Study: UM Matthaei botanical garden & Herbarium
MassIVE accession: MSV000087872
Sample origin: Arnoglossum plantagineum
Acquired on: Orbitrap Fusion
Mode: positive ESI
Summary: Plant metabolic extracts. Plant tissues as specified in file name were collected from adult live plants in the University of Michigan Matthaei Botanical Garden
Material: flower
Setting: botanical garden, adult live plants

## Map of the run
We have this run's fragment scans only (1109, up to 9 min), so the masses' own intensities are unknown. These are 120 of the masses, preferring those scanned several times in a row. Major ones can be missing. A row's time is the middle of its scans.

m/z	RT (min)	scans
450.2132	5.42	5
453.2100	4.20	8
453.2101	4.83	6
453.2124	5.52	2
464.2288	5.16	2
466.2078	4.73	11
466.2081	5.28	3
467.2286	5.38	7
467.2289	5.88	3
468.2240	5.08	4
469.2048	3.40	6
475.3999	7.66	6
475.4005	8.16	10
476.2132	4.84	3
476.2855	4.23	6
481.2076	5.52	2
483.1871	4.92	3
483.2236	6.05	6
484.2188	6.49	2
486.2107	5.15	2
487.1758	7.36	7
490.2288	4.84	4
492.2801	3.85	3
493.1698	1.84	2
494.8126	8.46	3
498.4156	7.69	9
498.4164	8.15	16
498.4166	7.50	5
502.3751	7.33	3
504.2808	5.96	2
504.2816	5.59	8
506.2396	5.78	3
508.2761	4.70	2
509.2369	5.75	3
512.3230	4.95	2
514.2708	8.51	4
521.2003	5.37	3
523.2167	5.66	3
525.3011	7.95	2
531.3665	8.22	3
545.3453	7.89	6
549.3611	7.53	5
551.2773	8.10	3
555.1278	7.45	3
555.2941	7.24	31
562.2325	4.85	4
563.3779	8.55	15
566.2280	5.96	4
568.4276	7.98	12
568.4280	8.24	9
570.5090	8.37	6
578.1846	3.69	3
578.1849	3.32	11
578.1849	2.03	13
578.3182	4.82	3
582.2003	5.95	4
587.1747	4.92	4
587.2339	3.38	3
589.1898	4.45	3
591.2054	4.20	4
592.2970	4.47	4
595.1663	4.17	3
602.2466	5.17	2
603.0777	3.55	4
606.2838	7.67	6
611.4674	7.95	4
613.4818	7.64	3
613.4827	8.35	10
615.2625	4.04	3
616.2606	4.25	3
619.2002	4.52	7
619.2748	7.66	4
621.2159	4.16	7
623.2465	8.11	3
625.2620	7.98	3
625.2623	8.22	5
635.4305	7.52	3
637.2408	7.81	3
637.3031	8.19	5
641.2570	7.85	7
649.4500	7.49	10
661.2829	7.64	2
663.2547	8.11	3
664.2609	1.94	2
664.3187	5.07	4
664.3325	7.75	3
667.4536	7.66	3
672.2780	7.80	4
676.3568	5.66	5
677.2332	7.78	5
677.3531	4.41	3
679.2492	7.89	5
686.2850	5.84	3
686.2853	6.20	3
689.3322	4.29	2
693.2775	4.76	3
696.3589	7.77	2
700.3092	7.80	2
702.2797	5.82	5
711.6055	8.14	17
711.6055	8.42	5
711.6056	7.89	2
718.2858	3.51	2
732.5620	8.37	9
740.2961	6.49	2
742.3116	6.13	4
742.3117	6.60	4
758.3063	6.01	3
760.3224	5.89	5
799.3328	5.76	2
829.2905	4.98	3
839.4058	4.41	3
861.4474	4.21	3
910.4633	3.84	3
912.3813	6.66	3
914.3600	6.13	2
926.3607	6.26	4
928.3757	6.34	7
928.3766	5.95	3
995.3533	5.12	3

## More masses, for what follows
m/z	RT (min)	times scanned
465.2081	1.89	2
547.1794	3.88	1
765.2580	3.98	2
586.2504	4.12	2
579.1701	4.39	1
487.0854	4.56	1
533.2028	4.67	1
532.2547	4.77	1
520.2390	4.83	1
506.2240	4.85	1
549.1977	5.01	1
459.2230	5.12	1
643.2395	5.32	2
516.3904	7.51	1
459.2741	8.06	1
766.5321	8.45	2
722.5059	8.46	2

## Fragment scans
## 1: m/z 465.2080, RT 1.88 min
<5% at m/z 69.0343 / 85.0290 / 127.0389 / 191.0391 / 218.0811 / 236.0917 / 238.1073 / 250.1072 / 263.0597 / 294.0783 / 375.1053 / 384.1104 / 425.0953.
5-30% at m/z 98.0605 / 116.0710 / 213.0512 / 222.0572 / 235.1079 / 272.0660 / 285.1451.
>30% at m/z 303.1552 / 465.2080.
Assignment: [M+H]+ of C19H32N2O11; a weak lead is COC1=C(NC(CCC(N)=O)COC2OC(CO)C(O)C(O)C2O)CC(O)(CO)CC1=O or something close to it.
Structure candidates for C19H32N2O11 [M+H]+, most likely first: COC1=C(NC(CCC(N)=O)COC2OC(CO)C(O)C(O)C2O)CC(O)(CO)CC1=O: 38%; COC1=C(NC(CCC(N)=O)COC2C(CO)OC(O)C(O)C2O)CC(O)(CO)CC1=O: 18%; COC1=C(NC(CO)CCC(N)=O)CC(CO)(OC2C(CO)OC(O)C(O)C2O)CC1=O: 3%; something else: 41%
Peak assignments: 465.2080 C19H33N2O11+ precursor; 303.1552 C13H23N2O6+; 285.1451 C13H21N2O5+; 250.1072 C13H16NO4+; 235.1079 C12H15N2O3+; 213.0512 C8H9N2O5+; 116.0710 C5H10NO2+; 98.0605 C5H8NO+

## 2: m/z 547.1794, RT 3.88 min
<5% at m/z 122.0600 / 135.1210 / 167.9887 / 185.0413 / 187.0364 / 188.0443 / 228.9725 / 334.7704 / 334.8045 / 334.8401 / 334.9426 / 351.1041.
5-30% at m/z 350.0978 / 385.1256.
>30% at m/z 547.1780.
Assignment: [M+Na]+ of C25H32O12; a weak lead is COc1cc(C(O)C(CO)Oc2ccc(C=CCO)cc2OC2OC(CO)C(O)C(O)C2O)ccc1O or something close to it.
Structure candidates for C25H32O12 [M+Na]+, most likely first: COc1cc(C(O)C(CO)Oc2ccc(C=CCO)cc2OC2OC(CO)C(O)C(O)C2O)ccc1O: 16%; COc1cc(C(O)C(O)COc2ccc(C=COC3OC(CO)C(O)C(O)C3O)cc2OC)ccc1O: 9%; something else: 75%
Peak assignments: 547.1780 C25H32NaO12+ precursor; 385.1256 C19H22NaO7+; 350.0978 C15H19NaO8+•; 187.0364 C9H8NaO3+; 185.0413 C6H10NaO5+

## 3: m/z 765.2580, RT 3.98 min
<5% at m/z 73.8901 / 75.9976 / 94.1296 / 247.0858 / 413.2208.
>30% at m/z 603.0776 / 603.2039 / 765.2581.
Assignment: [M+Na]+ of C34H46O18; a weak lead is Eleutheroside E, COc1cc(C2OCC3C(c4cc(OC)c(OC5OC(CO)C(O)C(O)C5O)c(OC)c4)OCC23)cc(OC)c1OC1OC(CO)C(O)C(O)C1O or something close to it.

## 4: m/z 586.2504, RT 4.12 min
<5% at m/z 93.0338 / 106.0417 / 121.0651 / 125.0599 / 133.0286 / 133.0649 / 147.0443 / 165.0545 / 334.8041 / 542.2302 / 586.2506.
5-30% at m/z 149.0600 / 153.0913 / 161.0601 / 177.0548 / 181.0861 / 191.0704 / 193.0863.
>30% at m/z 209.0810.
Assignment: [M+NH4]+ of C27H36O13; a weak lead is Citrusin B, COc1cc(C(O)C(CO)Oc2c(OC)cc(C=CCO)cc2OC)ccc1OC1OC(CO)C(O)C(O)C1O or something close to it.
Structure candidates for C27H36O13 [M+NH4]+, most likely first: Citrusin B, COc1cc(C(O)C(CO)Oc2c(OC)cc(C=CCO)cc2OC)ccc1OC1OC(CO)C(O)C(O)C1O: 30%; Guaiacylglycerol beta-sinapyl ether 7-O-glucoside, COc1cc(C(OC2OC(CO)C(O)C(O)C2O)C(CO)Oc2c(OC)cc(C=CCO)cc2OC)ccc1O: 11%; COc1cc(C(O)C(CO)Oc2c(OC)cc(C=CCOC3OC(CO)C(O)C(O)C3O)cc2OC)ccc1O: 3%; something else: 56%
Peak assignments: 586.2506 C27H40NO13+ precursor; 209.0810 C11H13O4+; 193.0863 C11H13O3+; 191.0704 C11H11O3+; 181.0861 C10H13O3+; 177.0548 C10H9O3+; 161.0601 C10H9O2+; 153.0913 C9H13O2+; 149.0600 C9H9O2+; 93.0338 C6H5O+

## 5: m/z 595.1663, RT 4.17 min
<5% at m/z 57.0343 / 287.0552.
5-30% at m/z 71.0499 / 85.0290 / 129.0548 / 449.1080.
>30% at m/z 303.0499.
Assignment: C27H30O15, seen as [M+H]+. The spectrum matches Quercetin-3,7-O-alpha-L-dirhamnopyranoside, CC1OC(Oc2cc(O)c3c(=O)c(OC4OC(C)C(O)C(O)C4O)c(-c4ccc(O)c(O)c4)oc3c2)C(O)C(O)C1O (MSI level 2). Isomers are not excluded. Belongs to Phenylpropanoids and polyketides > Flavonoids.
Peak assignments: 449.1080 C21H21O11+; 303.0499 C15H11O7+; 287.0552 C15H11O6+; 129.0548 C6H9O3+; 85.0290 C4H5O2+; 71.0499 C4H7O+

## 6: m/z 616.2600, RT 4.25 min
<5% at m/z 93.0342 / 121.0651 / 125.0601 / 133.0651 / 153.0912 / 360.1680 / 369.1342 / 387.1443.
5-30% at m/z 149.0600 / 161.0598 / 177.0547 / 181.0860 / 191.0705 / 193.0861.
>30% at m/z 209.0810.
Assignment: [M+NH4]+ of C28H38O14; a weak lead is COc1cc(C=CCO)cc(OC)c1OC(CO)C(O)c1cc(OC)c(OC2OC(CO)C(O)C(O)C2O)c(OC)c1 or something close to it. Class: Lignan glycosides.
Structure candidates for C28H38O14 [M+NH4]+, most likely first: COc1cc(C=CCO)cc(OC)c1OC(CO)C(O)c1cc(OC)c(OC2OC(CO)C(O)C(O)C2O)c(OC)c1: 11%; COc1cc(C(O)C(COC2OC(CO)C(O)C(O)C2O)Oc2c(OC)cc(C=CCO)cc2OC)cc(OC)c1O: 9%; COc1cc(C(O)C(CO)Oc2c(OC)cc(C=CCOC3OC(CO)C(O)C(O)C3O)cc2OC)cc(OC)c1O: 4%; COc1cc(C(O)C(COC2C(O)OC(CO)C(O)C2O)Oc2c(OC)cc(C=CCO)cc2OC)cc(OC)c1O: 3%; something else: 73%
Peak assignments: 209.0810 C11H13O4+; 193.0861 C11H13O3+; 191.0705 C11H11O3+; 181.0860 C10H13O3+; 177.0547 C10H9O3+; 161.0598 C10H9O2+; 149.0600 C9H9O2+

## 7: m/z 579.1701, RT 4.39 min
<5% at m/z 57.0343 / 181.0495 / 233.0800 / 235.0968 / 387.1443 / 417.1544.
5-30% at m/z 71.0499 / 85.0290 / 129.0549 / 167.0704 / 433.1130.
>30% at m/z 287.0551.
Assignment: Putatively Kaempferitrin (C27H30O14, [M+H]+): CC1OC(Oc2cc(O)c3c(=O)c(OC4OC(C)C(O)C(O)C4O)c(-c4ccc(O)cc4)oc3c2)C(O)C(O)C1O Stereochemistry is not determined. Belongs to Phenylpropanoids and polyketides > Flavonoids.
Peak assignments: 433.1130 C21H21O10+; 287.0551 C15H11O6+; 129.0549 C6H9O3+; 85.0290 C4H5O2+; 71.0499 C4H7O+; 57.0343 C3H5O+

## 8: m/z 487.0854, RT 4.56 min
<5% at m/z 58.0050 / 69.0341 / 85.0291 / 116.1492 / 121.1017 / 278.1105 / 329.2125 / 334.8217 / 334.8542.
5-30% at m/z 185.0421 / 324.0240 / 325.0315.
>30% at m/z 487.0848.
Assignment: [M+Na]+ of C21H20O12; a weak lead is Hyperoside, O=c1c(OC2OC(CO)C(O)C(O)C2O)c(-c2ccc(O)c(O)c2)oc2cc(O)cc(O)c12 or something close to it. Class: Flavonoids.
Peak assignments: 487.0848 C21H20NaO12+ precursor; 325.0315 C15H10NaO7+; 324.0240 C15H9NaO7+•; 185.0421 C6H10NaO5+; 121.1017 C9H13+; 85.0291 C4H5O2+; 69.0341 C4H5O+

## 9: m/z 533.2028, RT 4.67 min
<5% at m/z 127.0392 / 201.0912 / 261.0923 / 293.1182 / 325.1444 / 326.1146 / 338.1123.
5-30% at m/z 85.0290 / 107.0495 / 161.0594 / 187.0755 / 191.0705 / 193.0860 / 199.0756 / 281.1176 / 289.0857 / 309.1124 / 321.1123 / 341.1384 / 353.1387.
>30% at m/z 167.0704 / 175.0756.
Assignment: [M+H-H2O]+ of C27H34O12; a weak lead is COc1cc(C2Oc3c(OC)cc(C=CCO)cc3C2COC2OC(CO)C(O)C(O)C2O)cc(OC)c1O or something close to it. Class: 2-arylbenzofuran flavonoids.
Peak assignments: 353.1387 C21H21O5+; 341.1384 C20H21O5+; 321.1123 C20H17O4+; 309.1124 C19H17O4+; 293.1182 C19H17O3+; 289.0857 C19H13O3+; 281.1176 C18H17O3+; 199.0756 C13H11O2+; 193.0860 C11H13O3+; 191.0705 C11H11O3+; 187.0755 C12H11O2+; 175.0756 C11H11O2+; 167.0704 C9H11O3+; 161.0594 C10H9O2+; 127.0392 C6H7O3+; 107.0495 C7H7O+; 85.0290 C4H5O2+

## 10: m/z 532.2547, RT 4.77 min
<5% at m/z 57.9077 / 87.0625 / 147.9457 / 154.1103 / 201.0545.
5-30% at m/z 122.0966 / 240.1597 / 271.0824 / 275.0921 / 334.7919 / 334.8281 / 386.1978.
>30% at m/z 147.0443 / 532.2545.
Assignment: [M+H]+ of C28H37NO9; a weak lead is CC=C(C)C(=O)OC1CN2CCCC2C1COC(=O)C=Cc1ccc(OC2OC(C)C(O)C(O)C2O)cc1 or something close to it.
Peak assignments: 532.2545 C28H38NO9+ precursor; 386.1978 C22H28NO5+; 275.0921 C15H15O5+; 271.0824 C12H15O7+; 240.1597 C13H22NO3+; 201.0545 C12H9O3+; 147.0443 C9H7O2+; 122.0966 C8H12N+

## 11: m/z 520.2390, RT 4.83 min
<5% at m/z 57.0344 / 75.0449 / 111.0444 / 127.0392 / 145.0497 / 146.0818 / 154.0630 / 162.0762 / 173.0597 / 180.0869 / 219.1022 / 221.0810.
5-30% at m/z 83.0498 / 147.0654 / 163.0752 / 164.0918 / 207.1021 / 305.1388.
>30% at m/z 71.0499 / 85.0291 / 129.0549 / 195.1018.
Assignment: [M+NH4]+ of C23H34O12; a weak lead is C=CCc1cc(OC)c(OC2OC(COC3OC(C)C(O)C(O)C3O)C(O)C(O)C2O)c(OC)c1 or something close to it. Class: Organooxygen compounds.
Structure candidates for C23H34O12 [M+NH4]+, most likely first: C=CCc1cc(OC)c(OC2OC(COC3OC(C)C(O)C(O)C3O)C(O)C(O)C2O)c(OC)c1: 38%; something else: 62%
Peak assignments: 221.0810 C12H13O4+; 207.1021 C12H15O3+; 195.1018 C11H15O3+; 180.0869 C6H14NO5+; 164.0918 C6H14NO4+; 163.0752 C10H11O2+; 147.0654 C6H11O4+; 129.0549 C6H9O3+; 111.0444 C6H7O2+; 85.0291 C4H5O2+; 83.0498 C5H7O+; 71.0499 C4H7O+; 57.0344 C3H5O+

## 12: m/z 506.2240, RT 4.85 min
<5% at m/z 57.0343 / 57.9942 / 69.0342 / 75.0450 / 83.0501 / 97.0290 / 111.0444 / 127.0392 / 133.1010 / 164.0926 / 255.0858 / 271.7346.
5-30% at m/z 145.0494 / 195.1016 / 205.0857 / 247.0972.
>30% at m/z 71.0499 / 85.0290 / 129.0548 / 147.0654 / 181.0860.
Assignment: [M+NH4]+ of C22H32O12; a weak lead is C=CCc1cc(OC)c(O)c(OC2OC(COC3OC(C)C(O)C(O)C3O)C(O)C(O)C2O)c1 or something close to it. Class: Organooxygen compounds.
Structure candidates for C22H32O12 [M+NH4]+, most likely first: C=CCc1cc(OC)c(O)c(OC2OC(COC3OC(C)C(O)C(O)C3O)C(O)C(O)C2O)c1: 17%; COc1cc(C=CCO)ccc1OC1OC(COC2OC(C)C(O)C(O)C2O)C(O)C(O)C1O: 3%; something else: 80%
Peak assignments: 247.0972 C14H15O4+; 205.0857 C12H13O3+; 195.1016 C11H15O3+; 181.0860 C10H13O3+; 147.0654 C6H11O4+; 145.0494 C6H9O4+; 129.0548 C6H9O3+; 127.0392 C6H7O3+; 111.0444 C6H7O2+; 85.0290 C4H5O2+; 71.0499 C4H7O+

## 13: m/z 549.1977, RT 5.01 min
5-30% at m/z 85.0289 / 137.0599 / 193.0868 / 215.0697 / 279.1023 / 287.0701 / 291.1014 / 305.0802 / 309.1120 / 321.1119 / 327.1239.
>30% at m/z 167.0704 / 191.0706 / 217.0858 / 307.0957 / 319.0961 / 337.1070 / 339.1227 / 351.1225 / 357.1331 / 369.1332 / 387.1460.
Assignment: [M+H]+ of C27H32O12; a weak lead is COc1cc(C2Oc3c(OC)cc(C=CC=O)cc3C2COC2OC(CO)C(O)C(O)C2O)cc(OC)c1O or something close to it. Class: 2-arylbenzofuran flavonoids.
Structure candidates for C27H32O12 [M+H]+, most likely first: COc1cc(C2Oc3c(OC)cc(C=CC=O)cc3C2COC2OC(CO)C(O)C(O)C2O)cc(OC)c1O: 27%; something else: 73%
Peak assignments: 387.1460 C21H23O7+; 369.1332 C21H21O6+; 357.1331 C20H21O6+; 351.1225 C21H19O5+; 339.1227 C20H19O5+; 337.1070 C20H17O5+; 327.1239 C19H19O5+; 321.1119 C20H17O4+; 309.1120 C19H17O4+; 307.0957 C19H15O4+; 291.1014 C19H15O3+; 287.0701 C19H11O3+; 279.1023 C18H15O3+; 217.0858 C13H13O3+; 215.0697 C13H11O3+; 193.0868 C11H13O3+; 191.0706 C11H11O3+; 167.0704 C9H11O3+; 137.0599 C8H9O2+; 85.0289 C4H5O2+

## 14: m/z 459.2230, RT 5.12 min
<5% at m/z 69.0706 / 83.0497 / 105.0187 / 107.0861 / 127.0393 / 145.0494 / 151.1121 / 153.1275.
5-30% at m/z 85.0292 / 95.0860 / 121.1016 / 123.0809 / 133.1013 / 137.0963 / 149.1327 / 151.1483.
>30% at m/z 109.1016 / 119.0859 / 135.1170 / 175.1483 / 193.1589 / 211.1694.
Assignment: [M+H]+ of C22H34O10; a weak lead is CC1=CC(=O)CC(C)(C)C1CCC(C)OC1OC(COC(=O)CC(=O)O)C(O)C(O)C1O or something close to it. Class: Fatty Acyls.
Peak assignments: 211.1694 C13H23O2+; 193.1589 C13H21O+; 175.1483 C13H19+; 151.1483 C11H19+; 149.1327 C11H17+; 137.0963 C9H13O+; 135.1170 C10H15+; 133.1013 C10H13+; 127.0393 C6H7O3+; 123.0809 C8H11O+; 121.1016 C9H13+; 119.0859 C9H11+; 109.1016 C8H13+; 107.0861 C8H11+; 95.0860 C7H11+; 85.0292 C4H5O2+

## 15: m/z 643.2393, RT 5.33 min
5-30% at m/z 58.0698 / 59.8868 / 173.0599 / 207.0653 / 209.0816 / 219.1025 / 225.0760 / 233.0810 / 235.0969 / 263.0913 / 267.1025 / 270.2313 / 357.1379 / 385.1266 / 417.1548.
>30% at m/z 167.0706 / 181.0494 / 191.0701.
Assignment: Formula C33H38O13, ion [M+H]+. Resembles HDPP-syringaresinol (COc1cc(C(=O)C(CO)Oc2c(OC)cc(C3OCC4C(c5cc(OC)c(O)c(OC)c5)OCC34)cc2OC)cc(OC)c1O) but not peak for peak; possibly an isomer.
Peak assignments: 417.1548 C22H25O8+; 385.1266 C21H21O7+; 357.1379 C13H25O11+; 267.1025 C17H15O3+; 263.0913 C14H15O5+; 235.0969 C13H15O4+; 233.0810 C13H13O4+; 225.0760 C11H13O5+; 219.1025 C13H15O3+; 209.0816 C11H13O4+; 207.0653 C11H11O4+; 191.0701 C11H11O3+; 181.0494 C9H9O4+; 173.0599 C11H9O2+; 167.0706 C9H11O3+

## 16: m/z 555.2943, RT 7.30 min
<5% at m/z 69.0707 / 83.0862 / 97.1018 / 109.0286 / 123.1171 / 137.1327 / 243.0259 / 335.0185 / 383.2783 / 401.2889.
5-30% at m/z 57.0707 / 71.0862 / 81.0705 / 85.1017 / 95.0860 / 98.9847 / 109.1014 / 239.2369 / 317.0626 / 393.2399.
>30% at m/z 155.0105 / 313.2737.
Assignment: A weak lead: LPI 16:0, C25H49O12P, [M+H-H2O]+.
Peak assignments: 401.2889 C22H41O6+; 393.2399 C19H38O6P+; 317.0626 C9H18O10P+; 313.2737 C19H37O3+; 239.2369 C16H31O+; 155.0105 C3H8O5P+; 123.1171 C9H15+; 109.1014 C8H13+; 98.9847 H4O4P+; 95.0860 C7H11+; 85.1017 C6H13+; 83.0862 C6H11+; 81.0705 C6H9+; 71.0862 C5H11+; 57.0707 C4H9+

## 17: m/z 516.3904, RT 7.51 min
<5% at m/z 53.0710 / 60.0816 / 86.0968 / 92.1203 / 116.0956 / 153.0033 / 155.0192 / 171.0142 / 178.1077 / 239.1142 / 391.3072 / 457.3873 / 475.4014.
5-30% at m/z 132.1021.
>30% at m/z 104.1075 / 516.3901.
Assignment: [M+H]+ of C28H53NO7; a weak lead is LDGCC 18:1, CCCCCCCCC=CCCCCCCCC(=O)OCC(O)COC(OCC[N+](C)(C)C)C(=O)[O-] or something close to it. This scan alone may not settle the call.
Peak assignments: 516.3901 C28H54NO7+ precursor; 391.3072 C21H43O6+; 178.1077 C7H16NO4+; 132.1021 C6H14NO2+; 104.1075 C5H14NO+; 86.0968 C5H12N+

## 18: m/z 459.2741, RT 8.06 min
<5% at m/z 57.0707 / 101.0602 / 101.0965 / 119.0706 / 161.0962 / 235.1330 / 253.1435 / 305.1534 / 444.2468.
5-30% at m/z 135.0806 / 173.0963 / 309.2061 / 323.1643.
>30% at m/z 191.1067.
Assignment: [M+H]+ of C27H38O6, probably CCCCOCCOCC(O)COc1ccc(C(C)(C)c2ccc(OCC3CO3)cc2)cc1. Class: Benzene and substituted derivatives.
Structure candidates for C27H38O6 [M+H]+, most likely first: CCCCOCCOCC(O)COc1ccc(C(C)(C)c2ccc(OCC3CO3)cc2)cc1: 70%; something else: 30%
Peak assignments: 309.2061 C18H29O4+; 191.1067 C12H15O2+; 173.0963 C12H13O+; 135.0806 C9H11O+

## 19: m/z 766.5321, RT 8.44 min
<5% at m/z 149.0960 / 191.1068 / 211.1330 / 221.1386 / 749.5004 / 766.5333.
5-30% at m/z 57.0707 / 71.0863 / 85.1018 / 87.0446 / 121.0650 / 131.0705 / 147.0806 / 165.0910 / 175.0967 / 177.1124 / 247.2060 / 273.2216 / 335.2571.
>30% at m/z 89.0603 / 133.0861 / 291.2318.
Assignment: [M+NH4]+ of C39H72O13; a weak lead is CCCCCCCCCc1ccc(OCCOCCOCCOCCOCCOCCOCCOCCOCCOCCOCCOCCO)cc1 or something close to it.
Structure candidates for C39H72O13 [M+NH4]+, most likely first: CCCCCCCCCc1ccc(OCCOCCOCCOCCOCCOCCOCCOCCOCCOCCOCCOCCO)cc1: 33%; CCCCCCC(C)(C)c1ccc(OCCOCCOCCOCCOCCOCCOCCOCCOCCOCCOCCOCCO)cc1: 4%; something else: 63%
Peak assignments: 766.5333 C39H76NO13+ precursor; 335.2571 C21H35O3+; 291.2318 C19H31O2+; 273.2216 C19H29O+; 247.2060 C17H27O+; 221.1386 C10H21O5+; 191.1068 C12H15O2+; 177.1124 C8H17O4+; 175.0967 C8H15O4+; 165.0910 C10H13O2+; 147.0806 C10H11O+; 133.0861 C6H13O3+; 131.0705 C6H11O3+; 121.0650 C8H9O+; 89.0603 C4H9O2+; 87.0446 C4H7O2+; 85.1018 C6H13+; 71.0863 C5H11+; 57.0707 C4H9+

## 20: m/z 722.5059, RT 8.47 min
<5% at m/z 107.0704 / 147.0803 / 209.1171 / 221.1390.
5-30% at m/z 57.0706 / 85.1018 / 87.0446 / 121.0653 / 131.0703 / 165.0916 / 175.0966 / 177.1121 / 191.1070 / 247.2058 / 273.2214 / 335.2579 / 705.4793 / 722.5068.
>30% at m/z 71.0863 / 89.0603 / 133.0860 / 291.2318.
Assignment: [M+NH4]+ of C37H68O12; a weak lead is CCCCCCCCCc1ccc(OCCOCCOCCOCCOCCOCCOCCOCCOCCOCCOCCO)cc1 or something close to it. Class: Phenol ethers.
Structure candidates for C37H68O12 [M+NH4]+, most likely first: CCCCCCCCCc1ccc(OCCOCCOCCOCCOCCOCCOCCOCCOCCOCCOCCO)cc1: 37%; CCCCCCC(C)(C)c1ccc(OCCOCCOCCOCCOCCOCCOCCOCCOCCOCCOCCO)cc1: 11%; CCC(C)CCC(CC)c1ccc(OCCOCCOCCOCCOCCOCCOCCOCCOCCOCCOCCO)cc1: 6%; something else: 46%
Peak assignments: 722.5068 C37H72NO12+ precursor; 705.4793 C37H69O12+; 335.2579 C21H35O3+; 291.2318 C19H31O2+; 273.2214 C19H29O+; 247.2058 C17H27O+; 221.1390 C10H21O5+; 209.1171 C12H17O3+; 191.1070 C12H15O2+; 177.1121 C8H17O4+; 175.0966 C8H15O4+; 165.0916 C10H13O2+; 147.0803 C10H11O+; 133.0860 C6H13O3+; 131.0703 C6H11O3+; 121.0653 C8H9O+; 107.0704 C4H11O3+; 89.0603 C4H9O2+; 87.0446 C4H7O2+; 85.1018 C6H13+; 71.0863 C5H11+; 57.0706 C4H9+

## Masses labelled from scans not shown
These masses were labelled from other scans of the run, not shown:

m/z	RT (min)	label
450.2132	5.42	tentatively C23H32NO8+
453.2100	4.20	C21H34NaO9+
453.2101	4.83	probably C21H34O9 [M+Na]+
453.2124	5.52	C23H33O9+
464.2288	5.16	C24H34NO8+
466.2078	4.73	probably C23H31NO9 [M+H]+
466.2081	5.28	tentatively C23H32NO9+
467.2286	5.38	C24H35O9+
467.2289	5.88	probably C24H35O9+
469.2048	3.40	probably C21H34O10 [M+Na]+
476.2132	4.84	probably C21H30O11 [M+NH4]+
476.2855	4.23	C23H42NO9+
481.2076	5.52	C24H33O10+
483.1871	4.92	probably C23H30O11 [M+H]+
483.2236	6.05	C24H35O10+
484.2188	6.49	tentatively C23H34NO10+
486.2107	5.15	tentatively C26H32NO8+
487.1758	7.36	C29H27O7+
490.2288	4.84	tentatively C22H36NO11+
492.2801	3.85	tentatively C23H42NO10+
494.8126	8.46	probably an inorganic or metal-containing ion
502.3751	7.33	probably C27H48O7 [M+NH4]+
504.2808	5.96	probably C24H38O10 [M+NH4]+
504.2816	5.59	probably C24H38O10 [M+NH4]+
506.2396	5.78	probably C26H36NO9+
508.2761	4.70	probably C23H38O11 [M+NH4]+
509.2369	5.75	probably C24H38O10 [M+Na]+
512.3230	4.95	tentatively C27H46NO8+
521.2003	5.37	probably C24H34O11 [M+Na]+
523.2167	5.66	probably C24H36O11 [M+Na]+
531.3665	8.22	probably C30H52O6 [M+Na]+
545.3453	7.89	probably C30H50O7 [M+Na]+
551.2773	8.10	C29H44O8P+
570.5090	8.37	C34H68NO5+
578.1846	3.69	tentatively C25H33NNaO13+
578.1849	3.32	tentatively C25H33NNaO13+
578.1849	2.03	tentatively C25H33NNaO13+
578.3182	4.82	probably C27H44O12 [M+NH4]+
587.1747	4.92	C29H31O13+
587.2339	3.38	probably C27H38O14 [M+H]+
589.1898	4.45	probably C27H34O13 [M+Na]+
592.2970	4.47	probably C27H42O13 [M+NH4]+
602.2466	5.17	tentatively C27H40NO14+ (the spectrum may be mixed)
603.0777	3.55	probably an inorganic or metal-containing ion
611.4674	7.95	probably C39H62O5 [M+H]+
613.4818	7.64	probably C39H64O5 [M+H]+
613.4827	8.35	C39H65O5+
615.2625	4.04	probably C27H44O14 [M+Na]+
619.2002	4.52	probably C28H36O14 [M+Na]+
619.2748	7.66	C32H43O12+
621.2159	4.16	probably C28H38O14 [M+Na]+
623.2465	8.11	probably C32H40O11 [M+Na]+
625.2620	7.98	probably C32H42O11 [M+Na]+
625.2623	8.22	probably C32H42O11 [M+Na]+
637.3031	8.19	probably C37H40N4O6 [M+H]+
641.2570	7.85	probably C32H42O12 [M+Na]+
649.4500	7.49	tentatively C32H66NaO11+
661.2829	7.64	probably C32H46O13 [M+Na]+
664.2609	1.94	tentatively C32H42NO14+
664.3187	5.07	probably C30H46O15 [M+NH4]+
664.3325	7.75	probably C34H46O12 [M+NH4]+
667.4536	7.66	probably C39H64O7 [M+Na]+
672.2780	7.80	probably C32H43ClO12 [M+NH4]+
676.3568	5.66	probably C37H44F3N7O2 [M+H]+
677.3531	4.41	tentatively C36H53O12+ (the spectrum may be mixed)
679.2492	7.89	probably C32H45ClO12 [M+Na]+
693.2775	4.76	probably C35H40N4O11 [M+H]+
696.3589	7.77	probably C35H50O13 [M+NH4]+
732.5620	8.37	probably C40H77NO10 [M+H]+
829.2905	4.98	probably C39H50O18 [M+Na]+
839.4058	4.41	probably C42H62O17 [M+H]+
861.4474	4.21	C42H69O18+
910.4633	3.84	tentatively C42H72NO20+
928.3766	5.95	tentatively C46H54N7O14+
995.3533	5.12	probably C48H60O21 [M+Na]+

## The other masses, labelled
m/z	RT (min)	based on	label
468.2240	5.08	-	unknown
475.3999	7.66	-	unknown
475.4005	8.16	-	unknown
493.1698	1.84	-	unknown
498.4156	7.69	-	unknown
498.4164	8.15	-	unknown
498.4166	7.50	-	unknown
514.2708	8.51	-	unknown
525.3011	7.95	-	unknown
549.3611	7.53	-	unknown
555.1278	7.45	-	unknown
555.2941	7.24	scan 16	tentatively LPI 16:0, C25H49O12P [M+H-H2O]+
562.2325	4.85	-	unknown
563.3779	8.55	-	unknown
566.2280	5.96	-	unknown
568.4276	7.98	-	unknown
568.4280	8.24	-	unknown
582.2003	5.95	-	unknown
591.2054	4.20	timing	probably [M+Na]+ of the molecule that gives 586.2504 (tentatively Citrusin B or an isomer)
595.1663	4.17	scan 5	putatively Quercetin-3,7-O-alpha-L-dirhamnopyranoside or an isomer, C27H30O15 [M+H]+
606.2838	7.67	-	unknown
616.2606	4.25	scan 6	tentatively COc1cc(C=CCO)cc(OC)c1OC(CO)C(O)c1cc(OC)c(OC2OC(CO)C(O)C(O)C2O)c(OC)c1 or an isomer, C28H38O14 [M+NH4]+
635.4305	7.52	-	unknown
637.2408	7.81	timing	probably [M+H-H2O]+ of the molecule that gives 672.2780 (C32H43ClO12)
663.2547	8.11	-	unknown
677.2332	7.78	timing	probably [M+Na]+ of the molecule that gives 672.2780 (C32H43ClO12)
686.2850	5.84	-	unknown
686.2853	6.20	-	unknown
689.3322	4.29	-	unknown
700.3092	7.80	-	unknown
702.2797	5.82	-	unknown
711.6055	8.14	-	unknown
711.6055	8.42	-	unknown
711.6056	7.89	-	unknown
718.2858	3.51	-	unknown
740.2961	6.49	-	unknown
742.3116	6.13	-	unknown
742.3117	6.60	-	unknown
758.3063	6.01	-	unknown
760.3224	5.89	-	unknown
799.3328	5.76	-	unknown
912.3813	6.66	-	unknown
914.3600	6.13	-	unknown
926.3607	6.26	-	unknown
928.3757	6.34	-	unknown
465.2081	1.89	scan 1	tentatively COC1=C(NC(CCC(N)=O)COC2OC(CO)C(O)C(O)C2O)CC(O)(CO)CC1=O or an isomer, C19H32N2O11 [M+H]+
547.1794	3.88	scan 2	tentatively COc1cc(C(O)C(CO)Oc2ccc(C=CCO)cc2OC2OC(CO)C(O)C(O)C2O)ccc1O or an isomer, C25H32O12 [M+Na]+
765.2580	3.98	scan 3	tentatively Eleutheroside E or an isomer, C34H46O18 [M+Na]+
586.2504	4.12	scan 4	tentatively Citrusin B or an isomer, C27H36O13 [M+NH4]+
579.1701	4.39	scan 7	putatively Kaempferitrin or an isomer, C27H30O14 [M+H]+
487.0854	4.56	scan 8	tentatively Hyperoside or an isomer, C21H20O12 [M+Na]+
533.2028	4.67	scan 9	tentatively COc1cc(C2Oc3c(OC)cc(C=CCO)cc3C2COC2OC(CO)C(O)C(O)C2O)cc(OC)c1O or an isomer, C27H34O12 [M+H-H2O]+
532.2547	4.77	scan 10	tentatively CC=C(C)C(=O)OC1CN2CCCC2C1COC(=O)C=Cc1ccc(OC2OC(C)C(O)C(O)C2O)cc1 or an isomer, C28H37NO9 [M+H]+
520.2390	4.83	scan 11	tentatively C=CCc1cc(OC)c(OC2OC(COC3OC(C)C(O)C(O)C3O)C(O)C(O)C2O)c(OC)c1 or an isomer, C23H34O12 [M+NH4]+
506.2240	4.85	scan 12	tentatively C=CCc1cc(OC)c(O)c(OC2OC(COC3OC(C)C(O)C(O)C3O)C(O)C(O)C2O)c1 or an isomer, C22H32O12 [M+NH4]+
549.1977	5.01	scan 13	tentatively COc1cc(C2Oc3c(OC)cc(C=CC=O)cc3C2COC2OC(CO)C(O)C(O)C2O)cc(OC)c1O or an isomer, C27H32O12 [M+H]+
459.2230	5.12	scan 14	tentatively CC1=CC(=O)CC(C)(C)C1CCC(C)OC1OC(COC(=O)CC(=O)O)C(O)C(O)C1O or an isomer, C22H34O10 [M+H]+
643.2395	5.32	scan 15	tentatively HDPP-syringaresinol or an isomer, C33H38O13 [M+H]+
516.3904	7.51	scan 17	tentatively LDGCC 18:1 or an isomer, C28H53NO7 [M+H]+
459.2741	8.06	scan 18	likely CCCCOCCOCC(O)COc1ccc(C(C)(C)c2ccc(OCC3CO3)cc2)cc1, C27H38O6 [M+H]+, usually a lab contaminant
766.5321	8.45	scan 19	tentatively CCCCCCCCCc1ccc(OCCOCCOCCOCCOCCOCCOCCOCCOCCOCCOCCOCCO)cc1 or an isomer, C39H72O13 [M+NH4]+, usually a lab contaminant
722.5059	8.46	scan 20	tentatively CCCCCCCCCc1ccc(OCCOCCOCCOCCOCCOCCOCCOCCOCCOCCOCCO)cc1 or an isomer, C37H68O12 [M+NH4]+, usually a lab contaminant

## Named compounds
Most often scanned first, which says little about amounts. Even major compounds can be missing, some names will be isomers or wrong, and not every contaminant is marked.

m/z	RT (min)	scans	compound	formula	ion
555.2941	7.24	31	tentatively LPI 16:0	C25H49O12P	[M+H-H2O]+
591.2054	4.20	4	tentatively Citrusin B or an isomer	C27H36O13	probably [M+Na]+
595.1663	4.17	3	putatively Quercetin-3,7-O-alpha-L-dirhamnopyranoside or an isomer	C27H30O15	[M+H]+
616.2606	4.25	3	tentatively COc1cc(C=CCO)cc(OC)c1OC(CO)C(O)c1cc(OC)c(OC2OC(CO)C(O)C(O)C2O)c(OC)c1 or an isomer	C28H38O14	[M+NH4]+
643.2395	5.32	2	tentatively HDPP-syringaresinol or an isomer	C33H38O13	[M+H]+
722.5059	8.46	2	tentatively CCCCCCCCCc1ccc(OCCOCCOCCOCCOCCOCCOCCOCCOCCOCCOCCO)cc1 or an isomer, usually a lab contaminant	C37H68O12	[M+NH4]+
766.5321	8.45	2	tentatively CCCCCCCCCc1ccc(OCCOCCOCCOCCOCCOCCOCCOCCOCCOCCOCCOCCO)cc1 or an isomer, usually a lab contaminant	C39H72O13	[M+NH4]+
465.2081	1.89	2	tentatively COC1=C(NC(CCC(N)=O)COC2OC(CO)C(O)C(O)C2O)CC(O)(CO)CC1=O or an isomer	C19H32N2O11	[M+H]+
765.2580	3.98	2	tentatively Eleutheroside E or an isomer	C34H46O18	[M+Na]+
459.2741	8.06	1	likely CCCCOCCOCC(O)COc1ccc(C(C)(C)c2ccc(OCC3CO3)cc2)cc1, usually a lab contaminant	C27H38O6	[M+H]+
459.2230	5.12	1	tentatively CC1=CC(=O)CC(C)(C)C1CCC(C)OC1OC(COC(=O)CC(=O)O)C(O)C(O)C1O or an isomer	C22H34O10	[M+H]+
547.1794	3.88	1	tentatively COc1cc(C(O)C(CO)Oc2ccc(C=CCO)cc2OC2OC(CO)C(O)C(O)C2O)ccc1O or an isomer	C25H32O12	[M+Na]+
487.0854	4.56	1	tentatively Hyperoside or an isomer	C21H20O12	[M+Na]+
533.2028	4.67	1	tentatively COc1cc(C2Oc3c(OC)cc(C=CCO)cc3C2COC2OC(CO)C(O)C(O)C2O)cc(OC)c1O or an isomer	C27H34O12	[M+H-H2O]+
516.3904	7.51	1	tentatively LDGCC 18:1 or an isomer	C28H53NO7	[M+H]+
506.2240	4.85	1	tentatively C=CCc1cc(OC)c(O)c(OC2OC(COC3OC(C)C(O)C(O)C3O)C(O)C(O)C2O)c1 or an isomer	C22H32O12	[M+NH4]+
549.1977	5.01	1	tentatively COc1cc(C2Oc3c(OC)cc(C=CC=O)cc3C2COC2OC(CO)C(O)C(O)C2O)cc(OC)c1O or an isomer	C27H32O12	[M+H]+
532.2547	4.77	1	tentatively CC=C(C)C(=O)OC1CN2CCCC2C1COC(=O)C=Cc1ccc(OC2OC(C)C(O)C(O)C2O)cc1 or an isomer	C28H37NO9	[M+H]+
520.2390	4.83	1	tentatively C=CCc1cc(OC)c(OC2OC(COC3OC(C)C(O)C(O)C3O)C(O)C(O)C2O)c(OC)c1 or an isomer	C23H34O12	[M+NH4]+
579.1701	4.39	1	putatively Kaempferitrin or an isomer	C27H30O14	[M+H]+